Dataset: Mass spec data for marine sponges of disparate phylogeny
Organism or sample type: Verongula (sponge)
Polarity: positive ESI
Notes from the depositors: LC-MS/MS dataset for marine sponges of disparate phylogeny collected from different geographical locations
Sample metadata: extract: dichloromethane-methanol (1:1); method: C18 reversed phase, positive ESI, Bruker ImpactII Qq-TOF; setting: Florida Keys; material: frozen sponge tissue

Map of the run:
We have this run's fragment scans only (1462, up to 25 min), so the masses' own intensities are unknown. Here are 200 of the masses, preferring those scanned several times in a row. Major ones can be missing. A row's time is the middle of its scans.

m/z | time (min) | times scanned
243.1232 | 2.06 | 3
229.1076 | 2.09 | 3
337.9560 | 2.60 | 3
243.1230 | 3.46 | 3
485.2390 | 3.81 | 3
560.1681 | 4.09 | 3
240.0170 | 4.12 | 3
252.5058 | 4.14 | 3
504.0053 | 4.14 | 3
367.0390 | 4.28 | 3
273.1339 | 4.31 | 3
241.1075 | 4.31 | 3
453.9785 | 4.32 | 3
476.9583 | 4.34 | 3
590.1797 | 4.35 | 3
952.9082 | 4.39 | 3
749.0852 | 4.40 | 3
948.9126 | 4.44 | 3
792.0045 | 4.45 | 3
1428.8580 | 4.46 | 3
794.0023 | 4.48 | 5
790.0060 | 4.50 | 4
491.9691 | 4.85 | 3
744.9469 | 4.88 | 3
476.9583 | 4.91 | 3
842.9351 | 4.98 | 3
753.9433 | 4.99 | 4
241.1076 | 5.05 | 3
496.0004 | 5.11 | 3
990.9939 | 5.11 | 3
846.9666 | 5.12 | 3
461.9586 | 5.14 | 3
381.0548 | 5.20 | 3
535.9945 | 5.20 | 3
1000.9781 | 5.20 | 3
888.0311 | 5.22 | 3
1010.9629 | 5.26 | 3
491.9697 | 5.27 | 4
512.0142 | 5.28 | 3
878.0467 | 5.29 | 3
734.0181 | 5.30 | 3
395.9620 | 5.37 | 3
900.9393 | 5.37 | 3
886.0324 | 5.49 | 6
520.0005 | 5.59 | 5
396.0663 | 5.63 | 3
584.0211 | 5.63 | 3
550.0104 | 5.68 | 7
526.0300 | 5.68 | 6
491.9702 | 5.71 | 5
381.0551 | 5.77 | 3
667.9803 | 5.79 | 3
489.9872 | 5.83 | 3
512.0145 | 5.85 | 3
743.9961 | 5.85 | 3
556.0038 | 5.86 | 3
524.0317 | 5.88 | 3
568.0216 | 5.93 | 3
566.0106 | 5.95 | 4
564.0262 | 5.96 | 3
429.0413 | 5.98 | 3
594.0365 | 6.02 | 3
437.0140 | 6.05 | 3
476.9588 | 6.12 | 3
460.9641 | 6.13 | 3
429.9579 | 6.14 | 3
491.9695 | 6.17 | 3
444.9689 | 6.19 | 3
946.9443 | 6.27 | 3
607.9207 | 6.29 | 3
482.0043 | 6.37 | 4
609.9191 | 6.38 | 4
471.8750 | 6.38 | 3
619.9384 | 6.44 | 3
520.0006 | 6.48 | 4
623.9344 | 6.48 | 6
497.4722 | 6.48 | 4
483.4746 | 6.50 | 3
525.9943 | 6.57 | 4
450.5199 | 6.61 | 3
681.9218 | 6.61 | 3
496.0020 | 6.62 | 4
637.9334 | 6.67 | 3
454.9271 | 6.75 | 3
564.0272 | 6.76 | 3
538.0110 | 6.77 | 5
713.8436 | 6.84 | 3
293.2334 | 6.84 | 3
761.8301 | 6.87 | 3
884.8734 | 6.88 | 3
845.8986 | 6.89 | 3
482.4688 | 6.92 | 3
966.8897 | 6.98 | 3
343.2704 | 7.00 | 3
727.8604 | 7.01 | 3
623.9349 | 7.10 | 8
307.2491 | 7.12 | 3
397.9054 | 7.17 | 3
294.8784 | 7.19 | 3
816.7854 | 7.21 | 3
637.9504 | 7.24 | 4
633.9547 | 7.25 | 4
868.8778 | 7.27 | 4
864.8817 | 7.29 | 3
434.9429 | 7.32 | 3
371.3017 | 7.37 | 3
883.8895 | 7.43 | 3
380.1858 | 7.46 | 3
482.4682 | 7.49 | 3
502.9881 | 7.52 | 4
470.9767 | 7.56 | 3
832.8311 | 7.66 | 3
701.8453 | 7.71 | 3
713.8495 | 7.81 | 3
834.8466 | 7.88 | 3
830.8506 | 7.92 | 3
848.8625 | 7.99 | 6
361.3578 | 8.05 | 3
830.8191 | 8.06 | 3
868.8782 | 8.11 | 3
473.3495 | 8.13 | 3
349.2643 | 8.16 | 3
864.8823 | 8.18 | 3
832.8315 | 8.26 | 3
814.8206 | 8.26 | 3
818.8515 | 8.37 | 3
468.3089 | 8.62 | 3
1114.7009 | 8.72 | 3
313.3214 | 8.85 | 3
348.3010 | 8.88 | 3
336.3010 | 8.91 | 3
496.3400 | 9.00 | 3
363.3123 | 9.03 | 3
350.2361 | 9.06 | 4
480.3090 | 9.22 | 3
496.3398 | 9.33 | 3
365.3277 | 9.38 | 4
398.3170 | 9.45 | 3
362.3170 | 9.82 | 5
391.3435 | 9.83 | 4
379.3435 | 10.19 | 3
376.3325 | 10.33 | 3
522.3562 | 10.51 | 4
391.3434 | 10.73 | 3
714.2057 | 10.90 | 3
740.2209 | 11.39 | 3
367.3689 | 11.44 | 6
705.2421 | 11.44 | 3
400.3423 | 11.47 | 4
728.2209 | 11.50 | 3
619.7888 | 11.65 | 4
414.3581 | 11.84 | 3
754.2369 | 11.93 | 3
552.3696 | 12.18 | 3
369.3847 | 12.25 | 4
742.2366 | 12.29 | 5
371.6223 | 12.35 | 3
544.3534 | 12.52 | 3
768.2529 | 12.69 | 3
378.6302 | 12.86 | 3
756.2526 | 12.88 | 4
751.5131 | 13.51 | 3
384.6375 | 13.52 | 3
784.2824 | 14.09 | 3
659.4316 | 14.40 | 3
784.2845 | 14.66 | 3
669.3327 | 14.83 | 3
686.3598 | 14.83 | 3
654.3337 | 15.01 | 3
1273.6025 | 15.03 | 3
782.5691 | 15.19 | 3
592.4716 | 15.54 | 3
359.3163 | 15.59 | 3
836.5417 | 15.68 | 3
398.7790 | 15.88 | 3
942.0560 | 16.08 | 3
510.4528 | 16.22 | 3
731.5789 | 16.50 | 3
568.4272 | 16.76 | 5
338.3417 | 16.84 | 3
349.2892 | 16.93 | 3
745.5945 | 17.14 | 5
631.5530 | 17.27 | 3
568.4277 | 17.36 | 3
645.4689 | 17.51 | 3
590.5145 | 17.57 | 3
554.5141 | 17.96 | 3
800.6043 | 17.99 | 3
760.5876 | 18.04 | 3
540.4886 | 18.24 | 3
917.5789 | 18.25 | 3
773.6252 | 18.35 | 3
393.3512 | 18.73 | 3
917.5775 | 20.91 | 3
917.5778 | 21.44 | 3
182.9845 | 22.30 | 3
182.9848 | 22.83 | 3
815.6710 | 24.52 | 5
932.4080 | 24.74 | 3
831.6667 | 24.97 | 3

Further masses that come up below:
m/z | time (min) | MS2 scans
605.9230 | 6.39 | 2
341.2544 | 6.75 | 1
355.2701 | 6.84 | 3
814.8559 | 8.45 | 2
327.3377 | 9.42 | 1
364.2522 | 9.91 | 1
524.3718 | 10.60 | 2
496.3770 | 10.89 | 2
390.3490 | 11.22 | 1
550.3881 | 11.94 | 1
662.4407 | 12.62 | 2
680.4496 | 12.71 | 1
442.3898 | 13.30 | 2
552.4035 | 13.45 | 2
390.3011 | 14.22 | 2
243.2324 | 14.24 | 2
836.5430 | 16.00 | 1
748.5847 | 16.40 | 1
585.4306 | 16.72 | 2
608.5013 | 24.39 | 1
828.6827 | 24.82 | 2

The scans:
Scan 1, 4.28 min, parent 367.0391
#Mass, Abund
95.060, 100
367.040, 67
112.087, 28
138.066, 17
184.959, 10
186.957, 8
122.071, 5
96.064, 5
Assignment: [M+H]+ of C14H15BrN4O3; best candidate, uncertain: O=C(NCCc1cnc[nH]1)C(Cc1ccc(O)c(Br)c1)=NO.
Assigned peaks: 367.040 precursor | 184.959 C7H6BrO+ | 138.066 C6H8N3O+ | 122.071 C6H8N3+ | 112.087 C5H10N3+ | 95.060 C5H7N2+
Structure candidates for C14H15BrN4O3 [M+H]+, most likely first: O=C(NCCc1cnc[nH]1)C(Cc1ccc(O)c(Br)c1)=NO: 0.55 | other: 0.45

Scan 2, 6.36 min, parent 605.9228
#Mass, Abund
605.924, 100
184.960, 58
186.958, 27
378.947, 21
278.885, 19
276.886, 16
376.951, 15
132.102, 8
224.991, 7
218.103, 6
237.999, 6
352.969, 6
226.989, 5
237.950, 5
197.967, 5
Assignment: [M+H]+ of C20H22Br3N3O4; best candidate, uncertain: NCCCOc1c(Br)cc(CCNC(=O)C(Cc2ccc(O)c(Br)c2)=NO)cc1Br.

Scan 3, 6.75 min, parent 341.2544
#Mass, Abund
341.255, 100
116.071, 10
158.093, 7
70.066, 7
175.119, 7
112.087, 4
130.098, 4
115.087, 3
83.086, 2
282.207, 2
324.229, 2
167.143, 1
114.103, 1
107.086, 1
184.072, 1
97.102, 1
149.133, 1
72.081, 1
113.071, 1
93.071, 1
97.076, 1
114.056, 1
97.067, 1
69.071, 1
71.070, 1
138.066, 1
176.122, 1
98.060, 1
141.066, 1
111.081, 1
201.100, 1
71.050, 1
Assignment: A weak lead: FA 11:1 amide of arginine, C17H32N4O3, [M+H]+.
Assigned peaks: 341.255 precursor | 324.229 C17H30N3O3+ loss of NH3 | 282.207 C16H28NO3+ loss of CH5N3 | 184.072 C7H10N3O3+ | 175.119 C6H15N4O2+ | 167.143 C11H19O+ | 158.093 C6H12N3O2+ | 149.133 C11H17+ | 141.066 C6H9N2O2+ | 138.066 C6H8N3O+ | 130.098 C5H12N3O+ | 116.071 C5H10NO2+ | 115.087 C5H11N2O+ | 114.103 C5H12N3+ | 114.056 C5H8NO2+ | 113.071 C5H9N2O+ | 112.087 C5H10N3+ | 111.081 C7H11O+ | 107.086 C8H11+ | 98.060 C5H8NO+ | 97.102 C7H13+ | 97.076 C5H9N2+ | 93.071 C7H9+ | 83.086 C6H11+ | 72.081 C4H10N+ | 71.050 C4H7O+ | 70.066 C4H8N+ | 69.071 C5H9+

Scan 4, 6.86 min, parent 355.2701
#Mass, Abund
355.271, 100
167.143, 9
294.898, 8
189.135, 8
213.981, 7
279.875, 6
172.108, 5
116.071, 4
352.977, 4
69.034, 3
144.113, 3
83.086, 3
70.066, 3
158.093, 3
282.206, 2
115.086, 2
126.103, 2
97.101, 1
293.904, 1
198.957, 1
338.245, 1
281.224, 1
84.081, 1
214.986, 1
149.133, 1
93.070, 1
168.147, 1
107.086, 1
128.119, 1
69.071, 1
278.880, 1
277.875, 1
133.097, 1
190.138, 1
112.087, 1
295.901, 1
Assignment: Probably FA 12:1 amide of arginine, C18H34N4O3, as [M+H]+.
Assigned peaks: 355.271 precursor | 338.245 C18H32N3O3+ loss of NH3 | 281.224 C16H29N2O2+ loss of C2H6N2O | 189.135 C7H17N4O2+ | 172.108 C7H14N3O2+ | 167.143 C11H19O+ | 158.093 C6H12N3O2+ | 149.133 C11H17+ | 144.113 C6H14N3O+ | 133.097 C5H13N2O2+ | 128.119 C6H14N3+ | 126.103 C6H12N3+ | 116.071 C5H10NO2+ | 115.086 C5H11N2O+ | 112.087 C5H10N3+ | 107.086 C8H11+ | 97.101 C7H13+ | 93.070 C7H9+ | 84.081 C5H10N+ | 83.086 C6H11+ | 70.066 C4H8N+ | 69.071 C5H9+ | 69.034 C4H5O+

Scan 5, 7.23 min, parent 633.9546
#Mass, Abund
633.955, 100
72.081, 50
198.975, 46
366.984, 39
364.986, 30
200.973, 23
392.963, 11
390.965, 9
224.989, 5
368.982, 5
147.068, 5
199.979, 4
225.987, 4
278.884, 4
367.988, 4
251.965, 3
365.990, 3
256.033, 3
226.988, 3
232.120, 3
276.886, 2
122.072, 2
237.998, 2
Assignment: [M+H]+ of C22H26Br3N3O4; best candidate, uncertain: CNCCCOc1c(Br)cc(CCNC(=O)C(Cc2ccc(OC)c(Br)c2)=NO)cc1Br.
Assigned peaks: 633.955 precursor | 390.965 C13H17Br2N2O2+ | 368.982 C11H19Br2N2O2+ | 364.986 C12H19Br2N2O+ | 256.033 C11H15BrNO+ | 251.965 C10H7BrNO2+ | 237.998 C9H9BrN3+ | 225.987 C9H9BrNO+ | 224.989 C8H8BrN3+• | 198.975 C8H8BrO+ | 122.072 C6H8N3+ | 72.081 C4H10N+
Structure candidates for C22H26Br3N3O4 [M+H]+, most likely first: CNCCCOc1c(Br)cc(CCNC(=O)C(Cc2ccc(OC)c(Br)c2)=NO)cc1Br: 0.52 | other: 0.48

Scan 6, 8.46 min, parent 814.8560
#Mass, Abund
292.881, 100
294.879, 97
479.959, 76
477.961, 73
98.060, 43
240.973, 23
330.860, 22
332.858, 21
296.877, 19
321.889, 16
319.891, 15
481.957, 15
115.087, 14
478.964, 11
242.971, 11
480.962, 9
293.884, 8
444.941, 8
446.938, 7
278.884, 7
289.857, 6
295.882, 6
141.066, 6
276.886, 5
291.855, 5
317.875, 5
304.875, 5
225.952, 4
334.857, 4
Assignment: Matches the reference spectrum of Aerothionin. Formula C24H26Br4N4O8, ion [M+H]+, structure COC1=C(Br)C(O)C2(C=C1Br)CC(C(=O)NCCCCNC(=O)C1=NOC3(C=C(Br)C(OC)=C(Br)C3O)C1)=NO2.

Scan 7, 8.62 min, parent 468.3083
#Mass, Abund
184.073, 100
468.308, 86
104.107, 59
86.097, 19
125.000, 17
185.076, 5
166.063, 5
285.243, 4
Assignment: [M+H]+ of LPC 14:0, C22H46NO7P (rule-based lipid annotation). Branching and the place of the chain on the backbone are not determined.
Assigned peaks: 468.308 precursor | 285.243 C17H33O3+ | 184.073 C5H15NO4P+ | 166.063 C5H13NO3P+ | 125.000 C2H6O4P+ | 104.107 C5H14NO+ | 86.097 C5H12N+

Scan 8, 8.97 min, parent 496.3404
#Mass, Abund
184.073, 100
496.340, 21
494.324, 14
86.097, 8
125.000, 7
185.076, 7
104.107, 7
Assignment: LPC 16:0, C24H50NO7P, [M+H]+; lysophosphatidylcholine by its class-specific fragments.
Assigned peaks: 496.340 precursor | 184.073 C5H15NO4P+ | 125.000 C2H6O4P+ | 104.107 C5H14NO+ | 86.097 C5H12N+

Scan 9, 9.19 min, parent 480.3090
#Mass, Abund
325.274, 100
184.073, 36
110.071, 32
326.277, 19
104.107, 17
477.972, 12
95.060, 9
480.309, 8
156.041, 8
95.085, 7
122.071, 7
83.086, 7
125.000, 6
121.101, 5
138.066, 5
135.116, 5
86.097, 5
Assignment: Fragments are those of a lysophosphatidylcholine. Mass fits LPC 15:1, C23H46NO7P, as [M+H]+. The chain is known only by its carbons and double bonds.
Assigned peaks: 480.309 precursor | 325.274 C20H37O3+ | 184.073 C5H15NO4P+ | 135.116 C10H15+ | 125.000 C2H6O4P+ | 121.101 C9H13+ | 104.107 C5H14NO+ | 95.085 C7H11+ | 86.097 C5H12N+ | 83.086 C6H11+

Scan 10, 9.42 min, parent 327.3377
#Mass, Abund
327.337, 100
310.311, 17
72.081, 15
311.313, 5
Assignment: Likely palmitoylputrescine, CCCCCCCCCCCCCCCC(=O)NCCCCN or a close isomer (C20H42N2O, [M+H]+).
Assigned peaks: 327.337 precursor | 310.311 C20H40NO+ loss of NH3 | 72.081 C4H10N+

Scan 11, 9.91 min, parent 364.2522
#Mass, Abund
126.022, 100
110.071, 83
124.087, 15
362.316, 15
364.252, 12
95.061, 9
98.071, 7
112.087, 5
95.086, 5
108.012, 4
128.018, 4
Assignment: Likely Tau-C16:0, CCCCCCCCCCCCCCCC(=O)NCCS(=O)(=O)O or a close isomer (C18H37NO4S, [M+H]+).

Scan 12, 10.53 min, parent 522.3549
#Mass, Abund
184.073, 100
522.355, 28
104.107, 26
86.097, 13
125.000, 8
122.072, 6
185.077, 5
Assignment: Level 3: LPC 18:1 | C26H52NO7P | [M+H]+.
Assigned peaks: 522.355 precursor | 184.073 C5H15NO4P+ | 125.000 C2H6O4P+ | 104.107 C5H14NO+ | 86.097 C5H12N+

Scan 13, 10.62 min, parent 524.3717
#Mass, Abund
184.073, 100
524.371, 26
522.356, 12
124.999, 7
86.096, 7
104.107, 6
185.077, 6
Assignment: [M+H]+ of LPC 18:0, C26H54NO7P (rule-based lipid annotation).
Assigned peaks: 524.371 precursor | 184.073 C5H15NO4P+ | 124.999 C2H6O4P+ | 104.107 C5H14NO+ | 86.096 C5H12N+

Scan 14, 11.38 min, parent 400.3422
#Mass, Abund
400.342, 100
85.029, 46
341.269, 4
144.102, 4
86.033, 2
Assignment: acylcarnitine; CAR 16:0; C23H45NO4; [M+H]+. Branching and the place of the chain on the backbone are not determined.
Assigned peaks: 400.342 precursor | 341.269 C20H37O4+ loss of C3H9N | 144.102 C7H14NO2+ | 85.029 C4H5O2+

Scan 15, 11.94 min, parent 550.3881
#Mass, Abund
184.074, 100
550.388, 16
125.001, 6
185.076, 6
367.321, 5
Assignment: Probably LPC 20:1, C28H56NO7P, as [M+H]+.
Assigned peaks: 550.388 precursor | 367.321 C23H43O3+ | 184.074 C5H15NO4P+ | 125.001 C2H6O4P+

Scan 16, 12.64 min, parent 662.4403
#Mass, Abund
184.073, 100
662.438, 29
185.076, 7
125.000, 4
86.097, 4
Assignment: Probably PS O-28:2, C34H64NO9P, as [M+H]+.
Assigned peaks: 662.438 precursor | 184.073 C5H15NO4P+ | 125.000 C2H6O4P+ | 86.097 C5H12N+

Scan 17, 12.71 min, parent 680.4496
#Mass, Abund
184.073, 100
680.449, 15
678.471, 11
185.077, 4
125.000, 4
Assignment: A weak lead: PS 28:0, C34H66NO10P, [M+H]+.
Assigned peaks: 680.449 precursor | 184.073 C5H15NO4P+ | 125.000 C2H6O4P+

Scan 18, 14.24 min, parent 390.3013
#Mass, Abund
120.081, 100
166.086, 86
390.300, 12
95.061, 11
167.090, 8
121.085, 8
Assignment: Putatively Phe-C15:0 (C24H39NO3, [M+H]+): CCCCCCCCCCCCCCC(=O)NC(Cc1ccccc1)C(=O)O Chain isomers are possible.
Assigned peaks: 390.300 precursor | 166.086 C9H12NO2+ | 120.081 C8H10N+

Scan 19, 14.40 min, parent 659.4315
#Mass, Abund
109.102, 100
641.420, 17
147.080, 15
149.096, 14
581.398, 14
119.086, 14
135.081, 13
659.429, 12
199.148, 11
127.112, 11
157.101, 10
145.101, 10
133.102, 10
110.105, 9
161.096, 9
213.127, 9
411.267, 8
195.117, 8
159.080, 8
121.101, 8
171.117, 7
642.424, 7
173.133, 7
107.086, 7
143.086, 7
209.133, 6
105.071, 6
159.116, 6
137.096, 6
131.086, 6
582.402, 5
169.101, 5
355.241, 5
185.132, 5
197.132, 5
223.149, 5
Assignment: Neutral formula C42H58O6 ([M+H]+); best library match Fucoxanthin, SMILES CC(=O)OC1CC(C)(C)C(=C=CC(C)=CC=CC(C)=CC=CC=C(C)C=CC=C(C)C(=O)CC23OC2(C)CC(O)CC3(C)C)C(C)(O)C1. Regioisomers cannot be ruled out by MS2.
Assigned peaks: 659.429 precursor | 355.241 C27H31+ | 223.149 C17H19+ | 213.127 C15H17O+ | 209.133 C16H17+ | 199.148 C15H19+ | 197.132 C15H17+ | 195.117 C15H15+ | 185.132 C14H17+ | 173.133 C13H17+ | 171.117 C13H15+ | 169.101 C13H13+ | 161.096 C11H13O+ | 159.116 C12H15+ | 159.080 C11H11O+ | 157.101 C12H13+ | 149.096 C10H13O+ | 147.080 C10H11O+ | 145.101 C11H13+ | 143.086 C11H11+ | 137.096 C9H13O+ | 135.081 C9H11O+ | 133.102 C10H13+ | 131.086 C10H11+ | 127.112 C8H15O+ | 121.101 C9H13+ | 119.086 C9H11+ | 109.102 C8H13+ | 107.086 C8H11+ | 105.071 C8H9+

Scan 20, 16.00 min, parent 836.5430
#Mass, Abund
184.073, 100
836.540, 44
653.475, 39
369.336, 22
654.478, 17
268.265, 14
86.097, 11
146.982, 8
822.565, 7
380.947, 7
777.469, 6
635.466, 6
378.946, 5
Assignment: [M+H]+ of C46H78NO10P; a weak lead is CCCc1oc(CCCCCCCCC(=O)OCC(COP(=O)([O-])OCC[N+](C)(C)C)OC(=O)CCCC=CCC=CCC=CCC=CCCCCCO)c(C)c1C or something close to it.
Assigned peaks: 836.540 precursor | 777.469 C43H70O10P+ loss of C3H9N | 653.475 C34H70O9P+ | 369.336 C23H45O3+ | 268.265 C17H34NO+ | 184.073 C5H15NO4P+ | 86.097 C5H12N+

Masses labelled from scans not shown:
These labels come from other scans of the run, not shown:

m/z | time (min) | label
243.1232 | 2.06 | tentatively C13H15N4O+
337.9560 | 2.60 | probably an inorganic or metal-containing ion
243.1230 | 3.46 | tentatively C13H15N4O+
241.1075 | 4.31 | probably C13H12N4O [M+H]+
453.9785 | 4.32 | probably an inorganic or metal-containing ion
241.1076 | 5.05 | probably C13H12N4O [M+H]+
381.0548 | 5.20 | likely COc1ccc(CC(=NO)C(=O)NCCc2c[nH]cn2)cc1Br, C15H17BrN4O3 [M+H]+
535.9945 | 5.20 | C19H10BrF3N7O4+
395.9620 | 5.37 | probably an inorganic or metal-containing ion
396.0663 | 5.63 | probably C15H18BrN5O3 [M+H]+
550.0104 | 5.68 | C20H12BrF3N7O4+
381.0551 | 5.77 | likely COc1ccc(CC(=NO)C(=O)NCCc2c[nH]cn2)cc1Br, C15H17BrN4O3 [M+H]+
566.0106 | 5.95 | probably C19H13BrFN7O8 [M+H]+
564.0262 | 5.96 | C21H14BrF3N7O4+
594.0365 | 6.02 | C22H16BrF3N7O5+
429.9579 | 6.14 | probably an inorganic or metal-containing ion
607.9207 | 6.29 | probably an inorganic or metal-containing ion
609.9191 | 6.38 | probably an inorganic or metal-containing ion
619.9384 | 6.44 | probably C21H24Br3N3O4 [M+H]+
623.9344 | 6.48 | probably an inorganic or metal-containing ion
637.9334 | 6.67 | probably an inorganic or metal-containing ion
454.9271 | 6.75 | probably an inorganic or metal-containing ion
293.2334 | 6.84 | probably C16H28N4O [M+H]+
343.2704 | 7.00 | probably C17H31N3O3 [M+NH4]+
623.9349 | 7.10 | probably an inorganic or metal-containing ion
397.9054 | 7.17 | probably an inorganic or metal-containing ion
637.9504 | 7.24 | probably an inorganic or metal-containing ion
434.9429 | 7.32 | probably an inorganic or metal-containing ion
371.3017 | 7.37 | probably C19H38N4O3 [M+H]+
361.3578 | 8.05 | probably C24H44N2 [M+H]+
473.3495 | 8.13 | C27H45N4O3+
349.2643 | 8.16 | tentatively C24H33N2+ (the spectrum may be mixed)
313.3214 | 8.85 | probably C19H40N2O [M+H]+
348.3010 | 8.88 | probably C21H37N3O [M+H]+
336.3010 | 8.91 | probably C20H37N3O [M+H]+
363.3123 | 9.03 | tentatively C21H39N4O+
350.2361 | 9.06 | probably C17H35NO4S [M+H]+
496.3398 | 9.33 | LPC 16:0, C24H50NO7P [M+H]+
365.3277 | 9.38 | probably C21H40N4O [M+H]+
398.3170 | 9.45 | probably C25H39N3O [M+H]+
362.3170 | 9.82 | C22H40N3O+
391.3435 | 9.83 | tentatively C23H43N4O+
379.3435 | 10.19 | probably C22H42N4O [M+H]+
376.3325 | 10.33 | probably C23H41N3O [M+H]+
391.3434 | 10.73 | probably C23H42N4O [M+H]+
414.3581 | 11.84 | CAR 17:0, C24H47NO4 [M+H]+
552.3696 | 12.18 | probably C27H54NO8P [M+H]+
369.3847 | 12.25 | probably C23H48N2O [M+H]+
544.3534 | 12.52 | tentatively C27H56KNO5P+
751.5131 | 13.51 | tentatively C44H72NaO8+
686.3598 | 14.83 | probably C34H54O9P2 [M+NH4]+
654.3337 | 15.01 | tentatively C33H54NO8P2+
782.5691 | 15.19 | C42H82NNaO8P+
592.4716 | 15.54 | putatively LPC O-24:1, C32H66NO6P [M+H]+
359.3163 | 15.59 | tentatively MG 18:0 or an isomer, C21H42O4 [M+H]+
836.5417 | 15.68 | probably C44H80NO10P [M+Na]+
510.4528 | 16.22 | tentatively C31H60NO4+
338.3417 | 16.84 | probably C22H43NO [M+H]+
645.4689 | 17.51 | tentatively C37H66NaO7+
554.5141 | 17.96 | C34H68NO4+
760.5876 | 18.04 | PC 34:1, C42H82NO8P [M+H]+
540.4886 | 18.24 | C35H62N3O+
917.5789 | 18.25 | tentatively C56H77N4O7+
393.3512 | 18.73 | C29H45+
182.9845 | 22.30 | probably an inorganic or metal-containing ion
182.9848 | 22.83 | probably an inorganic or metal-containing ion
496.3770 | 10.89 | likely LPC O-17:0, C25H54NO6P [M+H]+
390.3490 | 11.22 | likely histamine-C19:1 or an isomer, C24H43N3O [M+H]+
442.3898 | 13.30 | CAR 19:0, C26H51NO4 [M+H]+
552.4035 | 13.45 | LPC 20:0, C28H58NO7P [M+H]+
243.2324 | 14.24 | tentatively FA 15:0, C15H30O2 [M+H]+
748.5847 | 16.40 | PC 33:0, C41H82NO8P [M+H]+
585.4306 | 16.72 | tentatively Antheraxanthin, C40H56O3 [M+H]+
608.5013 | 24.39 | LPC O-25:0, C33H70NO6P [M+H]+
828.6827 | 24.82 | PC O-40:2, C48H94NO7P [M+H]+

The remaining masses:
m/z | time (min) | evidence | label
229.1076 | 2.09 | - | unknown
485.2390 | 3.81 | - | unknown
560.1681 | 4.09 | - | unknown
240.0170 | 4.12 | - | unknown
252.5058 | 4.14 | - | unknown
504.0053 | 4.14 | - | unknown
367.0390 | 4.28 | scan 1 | tentatively O=C(NCCc1cnc[nH]1)C(Cc1ccc(O)c(Br)c1)=NO, C14H15BrN4O3 [M+H]+
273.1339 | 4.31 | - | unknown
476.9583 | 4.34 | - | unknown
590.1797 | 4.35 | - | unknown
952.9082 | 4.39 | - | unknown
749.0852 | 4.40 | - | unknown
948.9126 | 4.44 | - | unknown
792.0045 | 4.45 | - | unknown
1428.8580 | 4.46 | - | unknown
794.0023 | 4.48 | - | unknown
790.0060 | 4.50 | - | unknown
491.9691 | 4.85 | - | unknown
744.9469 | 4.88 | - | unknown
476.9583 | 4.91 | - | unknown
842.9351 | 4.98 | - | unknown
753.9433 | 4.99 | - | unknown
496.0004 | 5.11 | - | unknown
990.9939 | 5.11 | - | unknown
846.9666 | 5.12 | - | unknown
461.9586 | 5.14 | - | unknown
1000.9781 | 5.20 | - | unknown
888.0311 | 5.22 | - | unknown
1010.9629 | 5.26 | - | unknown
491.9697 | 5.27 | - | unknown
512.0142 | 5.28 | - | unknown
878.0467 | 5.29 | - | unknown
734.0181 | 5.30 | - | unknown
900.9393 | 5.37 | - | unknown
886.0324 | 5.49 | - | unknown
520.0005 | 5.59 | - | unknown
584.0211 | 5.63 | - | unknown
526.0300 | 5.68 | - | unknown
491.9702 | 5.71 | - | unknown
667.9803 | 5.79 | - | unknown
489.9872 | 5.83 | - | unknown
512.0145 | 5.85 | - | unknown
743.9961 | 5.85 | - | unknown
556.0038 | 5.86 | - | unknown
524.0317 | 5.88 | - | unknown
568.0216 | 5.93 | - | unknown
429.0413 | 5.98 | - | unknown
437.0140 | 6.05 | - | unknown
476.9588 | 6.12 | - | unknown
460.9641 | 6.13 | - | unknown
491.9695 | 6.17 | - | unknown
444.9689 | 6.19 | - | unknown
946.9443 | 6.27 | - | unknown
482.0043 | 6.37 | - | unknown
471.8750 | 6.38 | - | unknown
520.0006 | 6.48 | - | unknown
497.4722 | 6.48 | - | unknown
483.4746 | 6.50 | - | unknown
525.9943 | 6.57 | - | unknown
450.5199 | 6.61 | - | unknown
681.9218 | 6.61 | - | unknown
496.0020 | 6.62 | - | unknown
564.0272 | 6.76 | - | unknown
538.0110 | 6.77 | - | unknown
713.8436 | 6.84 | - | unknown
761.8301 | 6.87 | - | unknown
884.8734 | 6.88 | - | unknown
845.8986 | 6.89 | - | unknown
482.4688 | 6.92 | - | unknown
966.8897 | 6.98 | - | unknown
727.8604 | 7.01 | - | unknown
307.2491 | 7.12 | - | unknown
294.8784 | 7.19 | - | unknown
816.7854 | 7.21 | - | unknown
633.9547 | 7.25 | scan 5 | tentatively CNCCCOc1c(Br)cc(CCNC(=O)C(Cc2ccc(OC)c(Br)c2)=NO)cc1Br, C22H26Br3N3O4 [M+H]+
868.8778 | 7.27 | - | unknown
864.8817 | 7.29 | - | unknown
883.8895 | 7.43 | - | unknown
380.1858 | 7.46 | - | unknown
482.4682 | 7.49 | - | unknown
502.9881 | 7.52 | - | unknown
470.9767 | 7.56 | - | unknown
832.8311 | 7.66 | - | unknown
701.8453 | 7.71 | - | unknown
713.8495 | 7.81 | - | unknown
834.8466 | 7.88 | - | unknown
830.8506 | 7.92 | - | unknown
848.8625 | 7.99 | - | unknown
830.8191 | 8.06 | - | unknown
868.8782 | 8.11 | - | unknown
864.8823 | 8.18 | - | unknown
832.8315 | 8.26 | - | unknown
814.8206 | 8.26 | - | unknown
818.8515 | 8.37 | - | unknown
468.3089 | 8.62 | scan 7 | LPC 14:0, C22H46NO7P [M+H]+
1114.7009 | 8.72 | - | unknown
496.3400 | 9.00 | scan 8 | LPC 16:0, C24H50NO7P [M+H]+
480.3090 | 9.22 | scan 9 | LPC 15:1, C23H46NO7P [M+H]+
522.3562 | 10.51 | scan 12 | LPC 18:1, C26H52NO7P [M+H]+
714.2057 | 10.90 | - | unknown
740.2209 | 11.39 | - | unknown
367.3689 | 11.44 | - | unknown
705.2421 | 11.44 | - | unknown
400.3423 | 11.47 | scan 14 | CAR 16:0, C23H45NO4 [M+H]+
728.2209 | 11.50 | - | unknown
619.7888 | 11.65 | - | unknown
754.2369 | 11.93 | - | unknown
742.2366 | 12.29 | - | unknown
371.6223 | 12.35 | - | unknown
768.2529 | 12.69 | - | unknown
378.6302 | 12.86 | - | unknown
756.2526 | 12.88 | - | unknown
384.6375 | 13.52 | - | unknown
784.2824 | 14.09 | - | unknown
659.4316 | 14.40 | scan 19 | putatively Fucoxanthin, C42H58O6 [M+H]+
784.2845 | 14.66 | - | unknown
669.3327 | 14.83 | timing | probably [M+H]+ of the molecule that gives 686.3598 (C34H54O9P2)
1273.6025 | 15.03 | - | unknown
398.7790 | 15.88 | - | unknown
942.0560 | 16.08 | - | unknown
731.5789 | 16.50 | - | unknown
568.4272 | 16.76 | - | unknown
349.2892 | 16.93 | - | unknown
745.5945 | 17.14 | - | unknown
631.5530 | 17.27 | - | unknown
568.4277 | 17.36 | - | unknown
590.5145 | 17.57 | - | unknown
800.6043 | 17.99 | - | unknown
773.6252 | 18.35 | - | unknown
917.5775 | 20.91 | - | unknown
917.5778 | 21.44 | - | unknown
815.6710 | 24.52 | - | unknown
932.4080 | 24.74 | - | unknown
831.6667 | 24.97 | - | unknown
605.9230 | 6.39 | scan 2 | tentatively NCCCOc1c(Br)cc(CCNC(=O)C(Cc2ccc(O)c(Br)c2)=NO)cc1Br, C20H22Br3N3O4 [M+H]+
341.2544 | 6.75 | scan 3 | tentatively FA 11:1 amide of arginine, C17H32N4O3 [M+H]+
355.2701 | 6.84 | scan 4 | likely FA 12:1 amide of arginine, C18H34N4O3 [M+H]+
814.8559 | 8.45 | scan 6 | putatively Aerothionin, C24H26Br4N4O8 [M+H]+
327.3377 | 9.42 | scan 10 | likely palmitoylputrescine or an isomer, C20H42N2O [M+H]+
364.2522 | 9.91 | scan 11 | likely Tau-C16:0 or an isomer, C18H37NO4S [M+H]+
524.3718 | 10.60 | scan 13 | LPC 18:0, C26H54NO7P [M+H]+
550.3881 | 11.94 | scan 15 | likely LPC 20:1, C28H56NO7P [M+H]+
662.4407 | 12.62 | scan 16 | likely PS O-28:2, C34H64NO9P [M+H]+
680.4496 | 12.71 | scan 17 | tentatively PS 28:0, C34H66NO10P [M+H]+
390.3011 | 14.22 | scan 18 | putatively Phe-C15:0 or an isomer, C24H39NO3 [M+H]+
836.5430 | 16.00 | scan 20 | tentatively CCCc1oc(CCCCCCCCC(=O)OCC(COP(=O)([O-])OCC[N+](C)(C)C)OC(=O)CCCC=CCC=CCC=CCC=CCCCCCO)c(C)c1C or an isomer, C46H78NO10P [M+H]+

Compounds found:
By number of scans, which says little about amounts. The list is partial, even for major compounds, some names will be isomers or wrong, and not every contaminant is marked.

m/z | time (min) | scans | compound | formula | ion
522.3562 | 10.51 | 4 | LPC 18:1 | C26H52NO7P | [M+H]+
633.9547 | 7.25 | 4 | tentatively CNCCCOc1c(Br)cc(CCNC(=O)C(Cc2ccc(OC)c(Br)c2)=NO)cc1Br | C22H26Br3N3O4 | [M+H]+
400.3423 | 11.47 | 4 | CAR 16:0 | C23H45NO4 | [M+H]+
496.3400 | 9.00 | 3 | LPC 16:0 | C24H50NO7P | [M+H]+
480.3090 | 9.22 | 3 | LPC 15:1 | C23H46NO7P | [M+H]+
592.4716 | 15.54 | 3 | putatively LPC O-24:1 | C32H66NO6P | [M+H]+
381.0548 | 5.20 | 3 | likely COc1ccc(CC(=NO)C(=O)NCCc2c[nH]cn2)cc1Br | C15H17BrN4O3 | [M+H]+
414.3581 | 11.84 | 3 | CAR 17:0 | C24H47NO4 | [M+H]+
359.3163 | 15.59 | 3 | tentatively MG 18:0 or an isomer | C21H42O4 | [M+H]+
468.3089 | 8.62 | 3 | LPC 14:0 | C22H46NO7P | [M+H]+
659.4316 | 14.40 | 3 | putatively Fucoxanthin | C42H58O6 | [M+H]+
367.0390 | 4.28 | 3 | tentatively O=C(NCCc1cnc[nH]1)C(Cc1ccc(O)c(Br)c1)=NO | C14H15BrN4O3 | [M+H]+
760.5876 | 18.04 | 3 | PC 34:1 | C42H82NO8P | [M+H]+
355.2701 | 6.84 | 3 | likely FA 12:1 amide of arginine | C18H34N4O3 | [M+H]+
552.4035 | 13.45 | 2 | LPC 20:0 | C28H58NO7P | [M+H]+
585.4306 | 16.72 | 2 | tentatively Antheraxanthin | C40H56O3 | [M+H]+
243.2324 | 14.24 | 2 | tentatively FA 15:0 | C15H30O2 | [M+H]+
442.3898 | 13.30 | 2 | CAR 19:0 | C26H51NO4 | [M+H]+
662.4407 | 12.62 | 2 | likely PS O-28:2 | C34H64NO9P | [M+H]+
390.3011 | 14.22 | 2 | putatively Phe-C15:0 or an isomer | C24H39NO3 | [M+H]+
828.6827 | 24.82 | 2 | PC O-40:2 | C48H94NO7P | [M+H]+
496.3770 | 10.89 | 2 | likely LPC O-17:0 | C25H54NO6P | [M+H]+
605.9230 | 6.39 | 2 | tentatively NCCCOc1c(Br)cc(CCNC(=O)C(Cc2ccc(O)c(Br)c2)=NO)cc1Br | C20H22Br3N3O4 | [M+H]+
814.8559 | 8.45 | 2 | putatively Aerothionin | C24H26Br4N4O8 | [M+H]+
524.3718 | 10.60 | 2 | LPC 18:0 | C26H54NO7P | [M+H]+
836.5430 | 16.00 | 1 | tentatively CCCc1oc(CCCCCCCCC(=O)OCC(COP(=O)([O-])OCC[N+](C)(C)C)OC(=O)CCCC=CCC=CCC=CCC=CCCCCCO)c(C)c1C or an isomer | C46H78NO10P | [M+H]+
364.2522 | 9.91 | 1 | likely Tau-C16:0 or an isomer | C18H37NO4S | [M+H]+
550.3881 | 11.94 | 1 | likely LPC 20:1 | C28H56NO7P | [M+H]+
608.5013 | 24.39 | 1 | LPC O-25:0 | C33H70NO6P | [M+H]+
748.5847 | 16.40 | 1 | PC 33:0 | C41H82NO8P | [M+H]+
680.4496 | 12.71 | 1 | tentatively PS 28:0 | C34H66NO10P | [M+H]+
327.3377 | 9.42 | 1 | likely palmitoylputrescine or an isomer | C20H42N2O | [M+H]+
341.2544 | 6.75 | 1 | tentatively FA 11:1 amide of arginine | C17H32N4O3 | [M+H]+
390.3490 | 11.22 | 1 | likely histamine-C19:1 or an isomer | C24H43N3O | [M+H]+